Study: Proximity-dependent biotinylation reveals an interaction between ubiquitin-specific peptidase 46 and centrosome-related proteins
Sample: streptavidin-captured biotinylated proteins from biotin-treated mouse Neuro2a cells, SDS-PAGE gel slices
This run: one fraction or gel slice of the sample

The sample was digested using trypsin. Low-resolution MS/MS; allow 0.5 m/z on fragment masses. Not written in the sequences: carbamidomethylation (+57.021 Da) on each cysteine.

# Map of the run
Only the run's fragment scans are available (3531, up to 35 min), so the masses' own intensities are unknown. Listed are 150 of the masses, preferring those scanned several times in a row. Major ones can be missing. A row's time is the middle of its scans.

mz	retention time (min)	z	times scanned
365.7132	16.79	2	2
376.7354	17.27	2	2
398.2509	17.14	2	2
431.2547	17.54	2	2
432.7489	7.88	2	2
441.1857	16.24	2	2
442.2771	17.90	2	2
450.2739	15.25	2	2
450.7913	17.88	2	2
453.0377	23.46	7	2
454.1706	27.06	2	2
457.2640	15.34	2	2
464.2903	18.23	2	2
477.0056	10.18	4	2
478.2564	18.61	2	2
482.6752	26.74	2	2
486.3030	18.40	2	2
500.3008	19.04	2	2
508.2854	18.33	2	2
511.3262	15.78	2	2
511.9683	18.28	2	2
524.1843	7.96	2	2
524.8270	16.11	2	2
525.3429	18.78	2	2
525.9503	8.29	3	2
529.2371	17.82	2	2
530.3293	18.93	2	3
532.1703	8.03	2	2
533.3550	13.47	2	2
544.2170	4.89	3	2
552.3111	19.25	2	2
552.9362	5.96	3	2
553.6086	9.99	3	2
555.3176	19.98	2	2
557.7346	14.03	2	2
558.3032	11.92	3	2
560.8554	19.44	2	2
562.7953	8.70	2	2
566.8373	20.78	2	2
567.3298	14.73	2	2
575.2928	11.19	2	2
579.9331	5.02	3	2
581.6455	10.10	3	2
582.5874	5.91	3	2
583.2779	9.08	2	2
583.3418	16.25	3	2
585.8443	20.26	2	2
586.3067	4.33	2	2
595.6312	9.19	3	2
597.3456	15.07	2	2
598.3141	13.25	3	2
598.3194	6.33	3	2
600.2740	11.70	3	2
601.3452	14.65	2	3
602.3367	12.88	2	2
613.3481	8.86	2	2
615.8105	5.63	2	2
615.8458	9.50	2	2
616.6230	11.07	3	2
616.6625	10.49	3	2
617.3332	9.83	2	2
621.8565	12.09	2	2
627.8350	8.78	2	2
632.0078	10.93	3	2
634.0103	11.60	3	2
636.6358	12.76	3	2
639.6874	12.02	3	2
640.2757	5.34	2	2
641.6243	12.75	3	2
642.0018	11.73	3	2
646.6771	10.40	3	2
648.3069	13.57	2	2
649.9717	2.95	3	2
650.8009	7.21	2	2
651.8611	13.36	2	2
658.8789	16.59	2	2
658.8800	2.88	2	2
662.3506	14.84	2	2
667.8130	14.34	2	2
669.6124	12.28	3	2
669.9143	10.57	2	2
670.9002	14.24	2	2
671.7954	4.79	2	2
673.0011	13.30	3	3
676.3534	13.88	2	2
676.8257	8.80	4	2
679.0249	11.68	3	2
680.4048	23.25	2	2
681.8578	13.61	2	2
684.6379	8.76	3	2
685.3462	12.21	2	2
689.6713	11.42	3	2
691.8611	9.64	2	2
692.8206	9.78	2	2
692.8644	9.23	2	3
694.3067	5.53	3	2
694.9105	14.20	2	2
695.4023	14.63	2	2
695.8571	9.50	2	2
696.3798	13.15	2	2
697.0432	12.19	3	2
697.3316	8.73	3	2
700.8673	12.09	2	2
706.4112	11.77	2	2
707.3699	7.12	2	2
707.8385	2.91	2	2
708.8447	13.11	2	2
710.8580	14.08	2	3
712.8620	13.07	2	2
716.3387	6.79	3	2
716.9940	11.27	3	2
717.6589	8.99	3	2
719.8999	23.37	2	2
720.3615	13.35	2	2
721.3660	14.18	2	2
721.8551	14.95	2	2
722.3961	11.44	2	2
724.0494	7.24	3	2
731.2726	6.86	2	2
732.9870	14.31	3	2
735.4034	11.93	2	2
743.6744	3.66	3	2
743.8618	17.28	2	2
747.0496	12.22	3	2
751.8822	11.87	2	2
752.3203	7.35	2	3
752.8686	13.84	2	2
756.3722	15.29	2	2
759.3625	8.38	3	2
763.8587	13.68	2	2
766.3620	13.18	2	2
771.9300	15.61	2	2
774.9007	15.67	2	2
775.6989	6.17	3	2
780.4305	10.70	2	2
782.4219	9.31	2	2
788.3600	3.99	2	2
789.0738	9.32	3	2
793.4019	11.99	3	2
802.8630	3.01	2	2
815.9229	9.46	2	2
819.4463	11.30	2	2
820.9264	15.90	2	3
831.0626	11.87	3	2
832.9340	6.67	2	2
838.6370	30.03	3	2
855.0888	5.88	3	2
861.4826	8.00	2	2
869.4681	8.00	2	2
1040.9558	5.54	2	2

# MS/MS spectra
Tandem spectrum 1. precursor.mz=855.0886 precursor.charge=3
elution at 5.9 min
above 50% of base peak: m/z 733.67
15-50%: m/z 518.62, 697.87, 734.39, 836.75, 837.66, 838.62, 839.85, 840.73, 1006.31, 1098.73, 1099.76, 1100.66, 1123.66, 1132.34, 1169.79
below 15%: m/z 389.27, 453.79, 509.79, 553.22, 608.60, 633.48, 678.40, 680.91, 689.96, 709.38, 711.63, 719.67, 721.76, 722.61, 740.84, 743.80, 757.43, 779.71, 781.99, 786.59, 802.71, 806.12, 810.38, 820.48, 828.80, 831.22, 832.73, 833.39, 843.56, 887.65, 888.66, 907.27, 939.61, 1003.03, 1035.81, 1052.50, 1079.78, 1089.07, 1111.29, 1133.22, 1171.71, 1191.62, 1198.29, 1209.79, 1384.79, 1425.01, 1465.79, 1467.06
Peak assignments: 518.62 = b9++ | 608.60 = b5 | 697.87 = b13++ | 721.76 = y15++ | 733.67 = b14++ | 781.99 = b15++ | 887.65 = y9 or b17++ | 1079.78 = b21-H2O++ | 1098.73 = y11 | 1099.76 = y11 13C | 1132.34 = b22++ | 1169.79 = y12 | 1171.71 = b23-H2O++ | 1384.79 = y14 | 1465.79 = b14
Best hit: REHANIDAQSGSQAPNPSTTISPGK
Conf.: secure, 99%

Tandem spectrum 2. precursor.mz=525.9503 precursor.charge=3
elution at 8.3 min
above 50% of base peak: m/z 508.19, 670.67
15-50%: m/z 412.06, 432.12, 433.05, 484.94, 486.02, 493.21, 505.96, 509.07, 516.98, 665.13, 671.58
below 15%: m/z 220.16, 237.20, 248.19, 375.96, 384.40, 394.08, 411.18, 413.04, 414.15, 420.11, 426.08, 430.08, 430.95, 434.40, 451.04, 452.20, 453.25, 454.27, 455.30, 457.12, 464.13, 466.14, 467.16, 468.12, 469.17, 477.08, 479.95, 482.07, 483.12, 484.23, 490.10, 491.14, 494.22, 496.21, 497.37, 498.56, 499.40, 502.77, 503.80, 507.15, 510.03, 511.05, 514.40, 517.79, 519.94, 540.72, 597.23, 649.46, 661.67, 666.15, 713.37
Peak assignments: 237.20 = b2 | 248.19 = y2 | 432.12 = y8++ | 493.21 = y13+++ | 508.19 = b9++ | 597.23 = y11++ | 649.46 = y6 | 665.13 = b12++ | 670.67 = y12++ | 713.37 = b6
Best hit: VHFITDTLSKGETK
Conf.: secure, 99%

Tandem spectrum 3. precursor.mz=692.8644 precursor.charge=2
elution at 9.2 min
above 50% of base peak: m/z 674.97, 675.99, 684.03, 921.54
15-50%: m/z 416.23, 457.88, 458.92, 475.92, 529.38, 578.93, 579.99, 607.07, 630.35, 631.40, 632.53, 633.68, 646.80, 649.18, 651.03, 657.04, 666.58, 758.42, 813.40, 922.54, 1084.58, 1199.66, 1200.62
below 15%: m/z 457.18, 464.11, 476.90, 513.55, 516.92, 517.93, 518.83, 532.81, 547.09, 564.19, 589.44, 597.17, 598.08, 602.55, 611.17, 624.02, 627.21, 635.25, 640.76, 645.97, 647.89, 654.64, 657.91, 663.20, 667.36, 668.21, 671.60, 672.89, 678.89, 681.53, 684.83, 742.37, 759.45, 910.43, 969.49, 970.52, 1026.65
Peak assignments: 416.23 = y4 | 464.11 = b4 | 529.38 = y5 | 627.21 = b5 | 630.35 = y6 | 684.03 = p-H2O++ | 758.42 = y7 | 759.45 = y7 13C | 921.54 = y8 | 922.54 = y8 13C | 969.49 = b8 | 1084.58 = y9 | 1199.66 = y10 | 1200.62 = y10 13C
Best hit: GKDYYQTLGLAR
Conf.: secure, 99%

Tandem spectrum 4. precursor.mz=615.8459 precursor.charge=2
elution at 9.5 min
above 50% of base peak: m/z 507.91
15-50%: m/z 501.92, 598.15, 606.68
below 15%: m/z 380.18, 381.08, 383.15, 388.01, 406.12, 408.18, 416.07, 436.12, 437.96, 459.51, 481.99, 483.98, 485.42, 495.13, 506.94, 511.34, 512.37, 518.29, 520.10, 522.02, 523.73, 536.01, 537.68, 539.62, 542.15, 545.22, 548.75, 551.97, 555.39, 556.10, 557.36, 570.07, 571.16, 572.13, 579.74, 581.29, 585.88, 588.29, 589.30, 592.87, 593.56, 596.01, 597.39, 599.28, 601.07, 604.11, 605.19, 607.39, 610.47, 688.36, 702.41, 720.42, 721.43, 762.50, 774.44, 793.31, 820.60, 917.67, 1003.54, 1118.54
Peak assignments: 459.51 = y9++ | 507.91 = y10++ | 511.34 = y5 | 512.37 = y5 13C | 606.68 = p-H2O++ | 610.47 = y6 | 702.41 = b7-H2O | 720.42 = b7 | 721.43 = b7 13C | 820.60 = y8 | 917.67 = y9
Best hit: DTPPPLVPPAAR
Conf.: favoured, 75%
Other possibilities: other (outside chance, 25%)

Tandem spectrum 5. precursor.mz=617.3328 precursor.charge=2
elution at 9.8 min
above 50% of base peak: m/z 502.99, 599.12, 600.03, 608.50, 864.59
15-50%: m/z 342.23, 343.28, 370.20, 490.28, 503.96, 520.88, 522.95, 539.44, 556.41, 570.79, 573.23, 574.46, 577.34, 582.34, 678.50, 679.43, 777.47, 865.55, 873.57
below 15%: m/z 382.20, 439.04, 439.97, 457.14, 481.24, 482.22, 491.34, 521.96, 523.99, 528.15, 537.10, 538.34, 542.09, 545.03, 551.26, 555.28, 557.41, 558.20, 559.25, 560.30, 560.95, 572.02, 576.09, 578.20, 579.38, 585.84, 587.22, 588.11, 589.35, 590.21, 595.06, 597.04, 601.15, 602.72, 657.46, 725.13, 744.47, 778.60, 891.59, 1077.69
Peak assignments: 342.23 = a5 | 343.28 = y3 | 370.20 = b5 | 490.28 = y4 | 538.34 = b7-H2O | 539.44 = y11++ | 556.41 = b7 | 577.34 = y5 | 578.20 = y5 13C | 608.50 = p-H2O++ | 657.46 = b8 | 678.50 = y6 | 679.43 = y6 13C | 744.47 = b9 | 777.47 = y7 | 778.60 = y7 13C | 864.59 = y8 | 865.55 = y8 13C | 873.57 = b10-H2O | 891.59 = b10 | 1077.69 = y11
Best hit: GVGGVSVTSFPAR
Conf.: secure, 99%

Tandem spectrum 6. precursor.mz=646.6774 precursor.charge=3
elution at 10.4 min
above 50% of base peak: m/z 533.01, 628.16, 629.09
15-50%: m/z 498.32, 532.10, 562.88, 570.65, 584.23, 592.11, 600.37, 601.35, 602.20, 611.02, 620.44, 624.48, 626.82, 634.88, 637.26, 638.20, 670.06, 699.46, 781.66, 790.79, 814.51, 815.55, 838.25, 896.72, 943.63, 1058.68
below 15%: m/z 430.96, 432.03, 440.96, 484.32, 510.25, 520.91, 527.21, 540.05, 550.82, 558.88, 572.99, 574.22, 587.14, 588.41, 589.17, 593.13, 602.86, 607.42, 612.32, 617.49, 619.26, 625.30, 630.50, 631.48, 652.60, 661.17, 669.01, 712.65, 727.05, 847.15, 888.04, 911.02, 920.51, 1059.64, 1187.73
Peak assignments: 498.32 = b9++ | 520.91 = y9-H2O++ | 562.88 = b10++ | 600.37 = y5 | 620.44 = b11++ | 670.06 = b12++ | 699.46 = y6 | 814.51 = y7 | 847.15 = b15++ | 896.72 = b16++ | 943.63 = y8 | 1058.68 = y9 | 1059.64 = y9 13C | 1187.73 = y10
Best hit: VGKDHTLEDEDVIQIVK
Conf.: secure, 99%

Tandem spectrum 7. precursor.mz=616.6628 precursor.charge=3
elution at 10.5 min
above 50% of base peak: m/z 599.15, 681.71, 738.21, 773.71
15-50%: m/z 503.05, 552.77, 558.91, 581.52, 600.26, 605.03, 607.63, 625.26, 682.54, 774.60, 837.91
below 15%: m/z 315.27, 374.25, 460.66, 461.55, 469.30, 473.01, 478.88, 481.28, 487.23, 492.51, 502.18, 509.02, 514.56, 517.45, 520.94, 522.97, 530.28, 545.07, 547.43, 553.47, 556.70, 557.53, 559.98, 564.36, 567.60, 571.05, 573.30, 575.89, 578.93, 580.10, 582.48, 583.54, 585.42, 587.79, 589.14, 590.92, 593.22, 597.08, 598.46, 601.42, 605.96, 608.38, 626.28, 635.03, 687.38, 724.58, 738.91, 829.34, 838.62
Peak assignments: 374.25 = b4 | 487.23 = b5 | 517.45 = y8++ | 558.91 = y14+++ | 581.52 = y9++ | 587.79 = y15+++ | 625.26 = y10++ | 681.71 = y11++ | 687.38 = b7 | 738.21 = y12++ | 773.71 = y13++ | 837.91 = y14++ or b15++
Best hit: SSQALLSQLYQSPNRR
Conf.: secure, 99%

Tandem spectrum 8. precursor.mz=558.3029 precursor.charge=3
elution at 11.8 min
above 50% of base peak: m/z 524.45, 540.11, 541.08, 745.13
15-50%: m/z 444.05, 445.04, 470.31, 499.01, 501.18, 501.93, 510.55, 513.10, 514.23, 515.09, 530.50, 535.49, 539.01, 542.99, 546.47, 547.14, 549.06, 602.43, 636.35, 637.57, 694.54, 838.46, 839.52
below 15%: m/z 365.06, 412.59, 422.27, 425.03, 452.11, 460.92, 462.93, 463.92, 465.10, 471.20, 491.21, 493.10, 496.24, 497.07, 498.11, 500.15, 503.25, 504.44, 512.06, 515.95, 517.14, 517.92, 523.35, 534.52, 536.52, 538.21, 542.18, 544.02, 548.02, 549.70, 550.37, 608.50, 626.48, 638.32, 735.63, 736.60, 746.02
Peak assignments: 470.31 = b5 | 510.55 = b11-H2O++ | 524.45 = y9++ | 602.43 = y11++ | 626.48 = b7 | 636.35 = y5 | 694.54 = y13++ | 745.13 = y14++
Best hit: AITIAGVPQSVTECVK
Conf.: secure, 99%

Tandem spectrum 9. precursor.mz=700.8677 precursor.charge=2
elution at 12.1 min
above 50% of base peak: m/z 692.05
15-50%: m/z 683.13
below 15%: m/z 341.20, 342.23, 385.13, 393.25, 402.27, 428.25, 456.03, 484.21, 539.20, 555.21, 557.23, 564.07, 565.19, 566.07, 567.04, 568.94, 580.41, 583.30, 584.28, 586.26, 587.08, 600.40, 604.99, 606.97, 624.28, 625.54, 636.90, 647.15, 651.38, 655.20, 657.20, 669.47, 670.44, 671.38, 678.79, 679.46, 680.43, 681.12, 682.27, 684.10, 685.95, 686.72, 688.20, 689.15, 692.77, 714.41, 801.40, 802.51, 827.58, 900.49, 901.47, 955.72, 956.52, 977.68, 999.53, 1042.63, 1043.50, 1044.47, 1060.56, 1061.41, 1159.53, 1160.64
Peak assignments: 341.20 = y3 | 385.13 = b3-NH3 | 428.25 = y4 | 484.21 = b4-NH3 | 539.20 = y5-H2O | 557.23 = y5 | 583.30 = b5-NH3 | 584.28 = b5-NH3 13C | 600.40 = b5 | 670.44 = y6 | 671.38 = y6 13C | 692.05 = p-H2O++ | 801.40 = y7 | 802.51 = y7 13C | 900.49 = y8 | 901.47 = y8 13C | 956.52 = b8-NH3 | 999.53 = y9 | 1043.50 = b9-NH3 | 1044.47 = b9-NH3 13C | 1060.56 = b9 | 1061.41 = b9 13C | 1159.53 = y10 | 1160.64 = y10 13C
Best hit: QICVVMLESPPK
Conf.: secure, 99%

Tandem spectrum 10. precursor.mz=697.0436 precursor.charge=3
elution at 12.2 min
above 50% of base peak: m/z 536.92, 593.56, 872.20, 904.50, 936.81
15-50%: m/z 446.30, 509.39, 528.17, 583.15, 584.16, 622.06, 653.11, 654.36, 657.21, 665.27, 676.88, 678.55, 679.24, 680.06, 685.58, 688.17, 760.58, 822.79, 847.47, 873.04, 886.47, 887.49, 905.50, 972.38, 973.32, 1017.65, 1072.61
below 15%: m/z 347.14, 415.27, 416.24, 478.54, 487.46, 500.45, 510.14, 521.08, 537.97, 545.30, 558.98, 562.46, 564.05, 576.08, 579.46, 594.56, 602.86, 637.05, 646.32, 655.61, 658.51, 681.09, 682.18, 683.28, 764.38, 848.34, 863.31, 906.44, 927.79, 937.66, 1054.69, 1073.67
Peak assignments: 347.14 = y3 | 446.30 = y4 | 487.46 = b9++ | 500.45 = b4 or y10-H2O++ | 509.39 = y10++ | 536.92 = b10++ | 545.30 = y5 | 558.98 = y11++ | 593.56 = b11++ | 622.06 = b12++ | 646.32 = y6 | 658.51 = b6 | 760.58 = y7 | 822.79 = b16++ | 847.47 = y8 | 848.34 = y8 13C | 872.20 = b17++ | 886.47 = y9-H2O | 887.49 = y9-NH3 | 904.50 = y9 | 905.50 = y9 13C | 936.81 = b18++ | 1017.65 = y10 | 1072.61 = b10 | 1073.67 = b10 13C
Best hit: ELKESAPFAVIGSNTVVEAK
Conf.: secure, 99%

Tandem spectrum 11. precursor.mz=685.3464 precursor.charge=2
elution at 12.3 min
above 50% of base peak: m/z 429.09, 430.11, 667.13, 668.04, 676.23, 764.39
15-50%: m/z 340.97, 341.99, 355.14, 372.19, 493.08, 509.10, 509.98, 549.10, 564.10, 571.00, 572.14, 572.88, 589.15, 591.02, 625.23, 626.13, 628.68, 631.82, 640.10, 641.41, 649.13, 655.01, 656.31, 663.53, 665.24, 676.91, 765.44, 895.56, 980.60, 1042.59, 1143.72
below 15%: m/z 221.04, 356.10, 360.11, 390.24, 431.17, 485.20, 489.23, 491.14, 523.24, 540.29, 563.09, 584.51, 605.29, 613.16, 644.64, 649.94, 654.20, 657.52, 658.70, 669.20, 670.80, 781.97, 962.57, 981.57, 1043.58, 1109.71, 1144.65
Peak assignments: 390.24 = y3 | 663.53 = b6 | 676.23 = p-H2O++ | 764.39 = y7 | 765.44 = y7 13C | 895.56 = y8 | 962.57 = b9-H2O | 980.60 = b9 | 981.57 = b9 13C | 1042.59 = y9 | 1043.58 = y9 13C | 1109.71 = b10 | 1143.72 = y10 | 1144.65 = y10 13C
Best hit: LLTFMGM(ox)AVENK
Conf.: secure, 98%

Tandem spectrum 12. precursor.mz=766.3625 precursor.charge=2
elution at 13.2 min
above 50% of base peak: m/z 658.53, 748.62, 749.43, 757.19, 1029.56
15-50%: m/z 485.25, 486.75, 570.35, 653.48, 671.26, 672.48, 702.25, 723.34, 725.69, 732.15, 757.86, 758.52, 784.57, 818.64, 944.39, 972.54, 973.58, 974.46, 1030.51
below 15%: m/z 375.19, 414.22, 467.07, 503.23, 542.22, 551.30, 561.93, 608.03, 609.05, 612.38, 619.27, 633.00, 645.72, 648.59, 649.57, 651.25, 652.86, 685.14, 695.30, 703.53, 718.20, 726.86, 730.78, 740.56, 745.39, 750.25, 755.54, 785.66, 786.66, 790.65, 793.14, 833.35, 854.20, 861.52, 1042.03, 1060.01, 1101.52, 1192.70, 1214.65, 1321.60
Peak assignments: 375.19 = b4 | 414.22 = b5-H2O | 485.25 = b6-H2O | 486.75 = y8++ | 503.23 = b6 | 542.22 = b7-H2O | 570.35 = y4 | 608.03 = y12++ | 658.53 = y13++ | 671.26 = y5 | 757.19 = p-H2O++ | 833.35 = a10 | 861.52 = b10 | 944.39 = b11-H2O | 972.54 = y8 | 973.58 = y8 13C | 1029.56 = y9 | 1030.51 = y9 13C | 1214.65 = y12
Best hit: SETGGAGPGFTFTFR
Conf.: secure, 99%

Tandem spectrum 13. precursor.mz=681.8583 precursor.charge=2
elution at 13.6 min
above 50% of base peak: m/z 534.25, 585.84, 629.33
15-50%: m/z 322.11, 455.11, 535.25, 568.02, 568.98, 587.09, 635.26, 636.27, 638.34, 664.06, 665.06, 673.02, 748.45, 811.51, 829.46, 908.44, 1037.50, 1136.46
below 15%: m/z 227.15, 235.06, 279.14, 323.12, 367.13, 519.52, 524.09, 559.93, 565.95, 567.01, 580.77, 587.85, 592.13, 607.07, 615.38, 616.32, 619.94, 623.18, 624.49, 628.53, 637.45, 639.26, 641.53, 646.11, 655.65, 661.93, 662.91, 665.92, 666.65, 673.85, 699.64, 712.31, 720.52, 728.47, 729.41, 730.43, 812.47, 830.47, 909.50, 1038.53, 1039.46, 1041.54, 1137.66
Peak assignments: 227.15 = b2 | 322.11 = y2 | 455.11 = b4 or y7++ | 534.25 = y4 | 535.25 = y4 13C | 568.98 = y9++ | 615.38 = b5 | 616.32 = y10-H2O++ | 635.26 = y5 | 636.27 = y5 13C | 673.02 = p-H2O++ | 728.47 = b6 | 729.41 = b6 13C | 748.45 = y6 | 811.51 = b7-H2O | 812.47 = b7-H2O 13C | 829.46 = b7 | 830.47 = b7 13C | 908.44 = y7 | 909.50 = y7 13C | 1037.50 = y8 | 1038.53 = y8 13C | 1041.54 = b9 | 1136.46 = y9
Best hit: ILVECLTPDFR
Conf.: secure, 99%

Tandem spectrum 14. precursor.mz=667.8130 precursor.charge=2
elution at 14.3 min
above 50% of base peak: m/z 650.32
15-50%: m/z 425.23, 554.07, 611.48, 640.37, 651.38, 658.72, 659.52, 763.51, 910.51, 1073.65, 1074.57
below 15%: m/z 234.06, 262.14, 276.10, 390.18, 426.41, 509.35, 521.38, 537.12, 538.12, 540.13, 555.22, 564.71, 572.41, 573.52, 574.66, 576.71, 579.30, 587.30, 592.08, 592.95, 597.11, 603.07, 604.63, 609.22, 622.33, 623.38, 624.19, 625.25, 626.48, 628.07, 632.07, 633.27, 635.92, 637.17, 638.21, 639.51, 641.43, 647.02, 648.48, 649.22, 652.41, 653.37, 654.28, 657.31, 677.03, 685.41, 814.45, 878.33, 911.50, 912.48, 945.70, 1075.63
Peak assignments: 234.06 = a2 | 262.14 = b2 | 276.10 = y2 | 390.18 = y3 | 425.23 = b3 | 426.41 = b3 13C | 521.38 = y4 | 572.41 = b4 | 650.32 = y5 | 651.38 = y5 13C | 658.72 = p-H2O++ | 685.41 = b5 | 763.51 = y6 | 814.45 = b6 | 910.51 = y7 | 911.50 = y7 13C | 1073.65 = y8 | 1074.57 = y8 13C
Best hit: NFYFLEMNTR
Conf.: secure, 99%

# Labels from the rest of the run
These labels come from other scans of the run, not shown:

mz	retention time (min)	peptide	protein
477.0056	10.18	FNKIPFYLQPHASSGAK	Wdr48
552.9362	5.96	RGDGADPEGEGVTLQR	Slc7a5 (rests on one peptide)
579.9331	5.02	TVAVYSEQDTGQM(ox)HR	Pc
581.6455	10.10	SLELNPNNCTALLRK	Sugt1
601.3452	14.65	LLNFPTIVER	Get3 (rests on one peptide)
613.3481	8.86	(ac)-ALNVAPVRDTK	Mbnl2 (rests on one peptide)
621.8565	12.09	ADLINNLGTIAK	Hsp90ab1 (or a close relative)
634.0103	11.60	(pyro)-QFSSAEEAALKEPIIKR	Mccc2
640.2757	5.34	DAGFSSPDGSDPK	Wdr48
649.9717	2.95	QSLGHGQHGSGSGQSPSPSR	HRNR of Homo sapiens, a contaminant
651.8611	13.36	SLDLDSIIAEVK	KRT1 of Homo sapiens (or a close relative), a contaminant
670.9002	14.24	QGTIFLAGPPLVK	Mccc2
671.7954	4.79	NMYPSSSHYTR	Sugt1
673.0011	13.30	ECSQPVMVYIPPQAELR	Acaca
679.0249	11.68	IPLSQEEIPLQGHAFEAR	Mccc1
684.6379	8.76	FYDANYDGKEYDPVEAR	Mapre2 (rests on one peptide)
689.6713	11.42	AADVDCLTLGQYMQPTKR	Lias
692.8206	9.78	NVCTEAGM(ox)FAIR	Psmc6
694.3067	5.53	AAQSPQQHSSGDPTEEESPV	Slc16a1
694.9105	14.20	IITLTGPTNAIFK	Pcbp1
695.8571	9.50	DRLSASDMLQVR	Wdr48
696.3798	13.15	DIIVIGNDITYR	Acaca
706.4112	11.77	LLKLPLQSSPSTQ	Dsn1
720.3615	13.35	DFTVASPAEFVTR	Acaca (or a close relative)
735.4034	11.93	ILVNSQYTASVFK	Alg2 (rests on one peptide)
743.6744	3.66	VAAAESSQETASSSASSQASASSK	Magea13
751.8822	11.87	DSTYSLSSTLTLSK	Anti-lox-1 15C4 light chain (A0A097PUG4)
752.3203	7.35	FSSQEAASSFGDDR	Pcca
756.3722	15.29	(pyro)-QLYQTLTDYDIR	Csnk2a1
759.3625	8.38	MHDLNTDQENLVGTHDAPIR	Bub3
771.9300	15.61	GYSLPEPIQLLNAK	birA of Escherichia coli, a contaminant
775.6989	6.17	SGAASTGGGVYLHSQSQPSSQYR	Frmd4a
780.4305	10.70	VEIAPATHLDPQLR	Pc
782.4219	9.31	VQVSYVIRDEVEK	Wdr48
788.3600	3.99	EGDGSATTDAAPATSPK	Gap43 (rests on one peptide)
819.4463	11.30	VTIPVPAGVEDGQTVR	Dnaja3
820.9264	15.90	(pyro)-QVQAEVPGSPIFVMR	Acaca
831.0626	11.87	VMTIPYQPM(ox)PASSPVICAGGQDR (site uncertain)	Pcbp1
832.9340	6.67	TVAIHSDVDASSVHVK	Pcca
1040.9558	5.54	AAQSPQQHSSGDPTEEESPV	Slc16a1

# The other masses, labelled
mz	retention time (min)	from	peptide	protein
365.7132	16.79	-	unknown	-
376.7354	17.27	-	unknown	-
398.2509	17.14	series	probably a PEG-type polymer or detergent, in a series with steps of C2H4O	-
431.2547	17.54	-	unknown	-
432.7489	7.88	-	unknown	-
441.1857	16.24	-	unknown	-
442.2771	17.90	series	probably a PEG-type polymer or detergent, in a series with steps of C2H4O	-
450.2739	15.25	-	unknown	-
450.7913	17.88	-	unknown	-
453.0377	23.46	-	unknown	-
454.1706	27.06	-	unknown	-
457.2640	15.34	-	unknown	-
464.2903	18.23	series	probably a PEG-type polymer or detergent, in a series with steps of C2H4O	-
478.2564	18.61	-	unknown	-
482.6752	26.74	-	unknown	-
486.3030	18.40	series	probably a PEG-type polymer or detergent, in a series with steps of C2H4O	-
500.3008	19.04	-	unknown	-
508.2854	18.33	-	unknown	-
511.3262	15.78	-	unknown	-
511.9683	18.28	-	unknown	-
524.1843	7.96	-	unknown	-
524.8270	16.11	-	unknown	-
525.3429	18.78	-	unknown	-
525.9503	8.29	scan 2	VHFITDTLSKGETK	Polb
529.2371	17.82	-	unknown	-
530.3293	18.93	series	probably a PEG-type polymer or detergent, in a series with steps of C2H4O	-
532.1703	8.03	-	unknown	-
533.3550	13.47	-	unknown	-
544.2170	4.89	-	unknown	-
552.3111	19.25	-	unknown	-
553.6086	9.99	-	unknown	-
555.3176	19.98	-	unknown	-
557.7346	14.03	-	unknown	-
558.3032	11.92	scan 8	AITIAGVPQSVTECVK	Pcbp1
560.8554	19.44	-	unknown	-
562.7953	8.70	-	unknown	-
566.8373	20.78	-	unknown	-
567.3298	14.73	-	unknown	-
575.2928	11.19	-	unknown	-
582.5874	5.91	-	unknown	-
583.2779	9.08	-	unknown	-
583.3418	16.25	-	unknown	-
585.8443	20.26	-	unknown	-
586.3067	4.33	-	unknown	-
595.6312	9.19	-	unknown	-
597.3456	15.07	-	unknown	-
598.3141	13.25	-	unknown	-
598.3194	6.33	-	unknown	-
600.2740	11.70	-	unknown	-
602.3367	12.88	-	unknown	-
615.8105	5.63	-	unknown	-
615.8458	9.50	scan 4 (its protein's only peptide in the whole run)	DTPPPLVPPAAR (uncertain)	Wdr77, if the peptide is right (rests on one peptide)
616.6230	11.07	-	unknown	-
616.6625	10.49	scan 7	SSQALLSQLYQSPNRR	Elavl4
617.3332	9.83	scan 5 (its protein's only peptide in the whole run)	GVGGVSVTSFPAR	Nif3l1 (rests on one peptide)
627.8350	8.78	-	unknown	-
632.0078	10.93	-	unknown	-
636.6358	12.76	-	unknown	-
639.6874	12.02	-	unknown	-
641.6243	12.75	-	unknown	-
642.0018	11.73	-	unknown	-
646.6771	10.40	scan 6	VGKDHTLEDEDVIQIVK	Drg1
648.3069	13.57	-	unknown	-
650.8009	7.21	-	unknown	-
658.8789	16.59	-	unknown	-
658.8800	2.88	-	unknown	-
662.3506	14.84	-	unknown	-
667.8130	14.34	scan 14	NFYFLEMNTR	Pcca
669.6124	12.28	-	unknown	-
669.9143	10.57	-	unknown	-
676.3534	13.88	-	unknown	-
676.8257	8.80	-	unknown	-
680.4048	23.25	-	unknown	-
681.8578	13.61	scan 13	ILVECLTPDFR	Lias
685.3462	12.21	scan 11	LLTFMGM(ox)AVENK	Eif3m
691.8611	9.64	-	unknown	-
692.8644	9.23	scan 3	GKDYYQTLGLAR	Dnajb1
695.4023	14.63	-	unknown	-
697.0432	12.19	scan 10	ELKESAPFAVIGSNTVVEAK	Septin5
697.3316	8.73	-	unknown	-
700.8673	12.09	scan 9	QICVVMLESPPK	Pcbp3 (or a close relative)
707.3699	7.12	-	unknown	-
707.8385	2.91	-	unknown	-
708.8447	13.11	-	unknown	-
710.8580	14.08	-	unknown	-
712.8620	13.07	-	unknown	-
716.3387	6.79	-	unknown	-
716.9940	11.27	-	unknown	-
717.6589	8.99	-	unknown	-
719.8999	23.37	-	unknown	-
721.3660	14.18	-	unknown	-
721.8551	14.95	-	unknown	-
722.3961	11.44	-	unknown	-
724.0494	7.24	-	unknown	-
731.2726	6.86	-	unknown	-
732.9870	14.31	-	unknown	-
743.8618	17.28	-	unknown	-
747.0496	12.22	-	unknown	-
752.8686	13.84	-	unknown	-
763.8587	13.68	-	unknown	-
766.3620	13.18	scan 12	SETGGAGPGFTFTFR	Dnajb2
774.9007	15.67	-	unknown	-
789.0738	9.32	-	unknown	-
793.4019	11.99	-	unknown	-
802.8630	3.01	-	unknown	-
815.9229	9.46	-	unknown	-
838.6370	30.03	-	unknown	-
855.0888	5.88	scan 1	REHANIDAQSGSQAPNPSTTISPGK	Sirt2
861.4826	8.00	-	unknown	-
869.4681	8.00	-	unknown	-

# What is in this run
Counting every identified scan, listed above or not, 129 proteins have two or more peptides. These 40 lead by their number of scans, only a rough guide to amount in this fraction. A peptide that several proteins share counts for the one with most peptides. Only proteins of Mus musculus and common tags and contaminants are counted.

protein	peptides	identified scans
Acetyl-CoA carboxylase 1 (Acaca, Q5SWU9)	48	59
Pyruvate carboxylase, mitochondrial (Pc, Q05920)	41	52
Pyruvate dehydrogenase E1 component subunit alpha, somatic form, mitochondrial (Pdha1, P35486)	25	36
Keratin, type II cytoskeletal 1 (KRT1, P04264, Homo sapiens), a common contaminant	24	31
Propionyl-CoA carboxylase alpha chain, mitochondrial (Pcca, Q91ZA3)	18	29
WD repeat-containing protein 48 (Wdr48, Q8BH57)	16	25
Methylcrotonoyl-CoA carboxylase subunit alpha, mitochondrial (Mccc1, Q99MR8)	18	24
Methylcrotonoyl-CoA carboxylase beta chain, mitochondrial (Mccc2, Q3ULD5)	17	24
Heat shock cognate 71 kDa protein (Hspa8, P63017)	19	21
Keratin, type I cytoskeletal 10 (KRT10, P13645, Homo sapiens), a common contaminant	15	20
Trypsin (P00761, Sus scrofa), a common contaminant	4	19
Protein SGT1 homolog (Sugt1, Q9CX34)	12	18
ELAV-like protein 4 (Elavl4, Q61701)	13	17
DnaJ homolog subfamily B member 1 (Dnajb1, Q9QYJ3)	13	16
26S proteasome regulatory subunit 10B (Psmc6, P62334)	12	16
Poly(rC)-binding protein 1 (Pcbp1, P60335)	10	16
26S proteasome non-ATPase regulatory subunit 13 (Psmd13, Q9WVJ2)	13	15
Propionyl-CoA carboxylase beta chain, mitochondrial (Pccb, Q99MN9)	12	15
Albumin (ALB, P02768, Homo sapiens), a common contaminant	13	14
Keratin, type I cytoskeletal 9 (KRT9, P35527, Homo sapiens), a common contaminant	11	14
HAUS augmin-like complex subunit 4 (Haus4, Q8BFT2)	10	14
Septin-5 (Septin5, Q9Z2Q6)	13	13
Actin, cytoplasmic 2 (Actg1, P63260) (or a close relative)	12	13
Developmentally-regulated GTP-binding protein 1 (Drg1, P32233)	11	12
Protein arginine N-methyltransferase 1 (Prmt1, Q9JIF0)	10	12
NAD-dependent protein deacetylase sirtuin-2 (Sirt2, Q8VDQ8)	10	12
T-complex protein 1 subunit beta (Cct2, P80314)	10	11
Keratin, type II cytoskeletal 2 epidermal (KRT2, P35908, Homo sapiens), a common contaminant	10	11
T-complex protein 1 subunit alpha (Tcp1, P11983)	9	10
Eukaryotic translation initiation factor 3 subunit H (Eif3h, Q91WK2)	8	10
Activator of 90 kDa heat shock protein ATPase homolog 2 (Ahsa2, Q8N9S3)	9	9
Lipoamide acyltransferase component of branched-chain alpha-keto acid dehydrogenase complex, mitochondrial (Dbt, P53395)	9	9
Septin-9 (Septin9, Q80UG5)	8	9
Eukaryotic translation initiation factor 3 subunit M (Eif3m, Q99JX4)	7	9
Mitotic checkpoint protein BUB3 (Bub3, Q9WVA3)	7	9
Poly(rC)-binding protein 3 (Pcbp3, P57722)	7	9
Tubulin beta-4B chain (Tubb4b, P68372) (or a close relative)	6	9
T-complex protein 1 subunit zeta (Cct6a, P80317)	8	8
mRNA export factor (Rae1, Q8C570)	7	8
Lipoyl synthase, mitochondrial (Lias, Q99M04)	5	8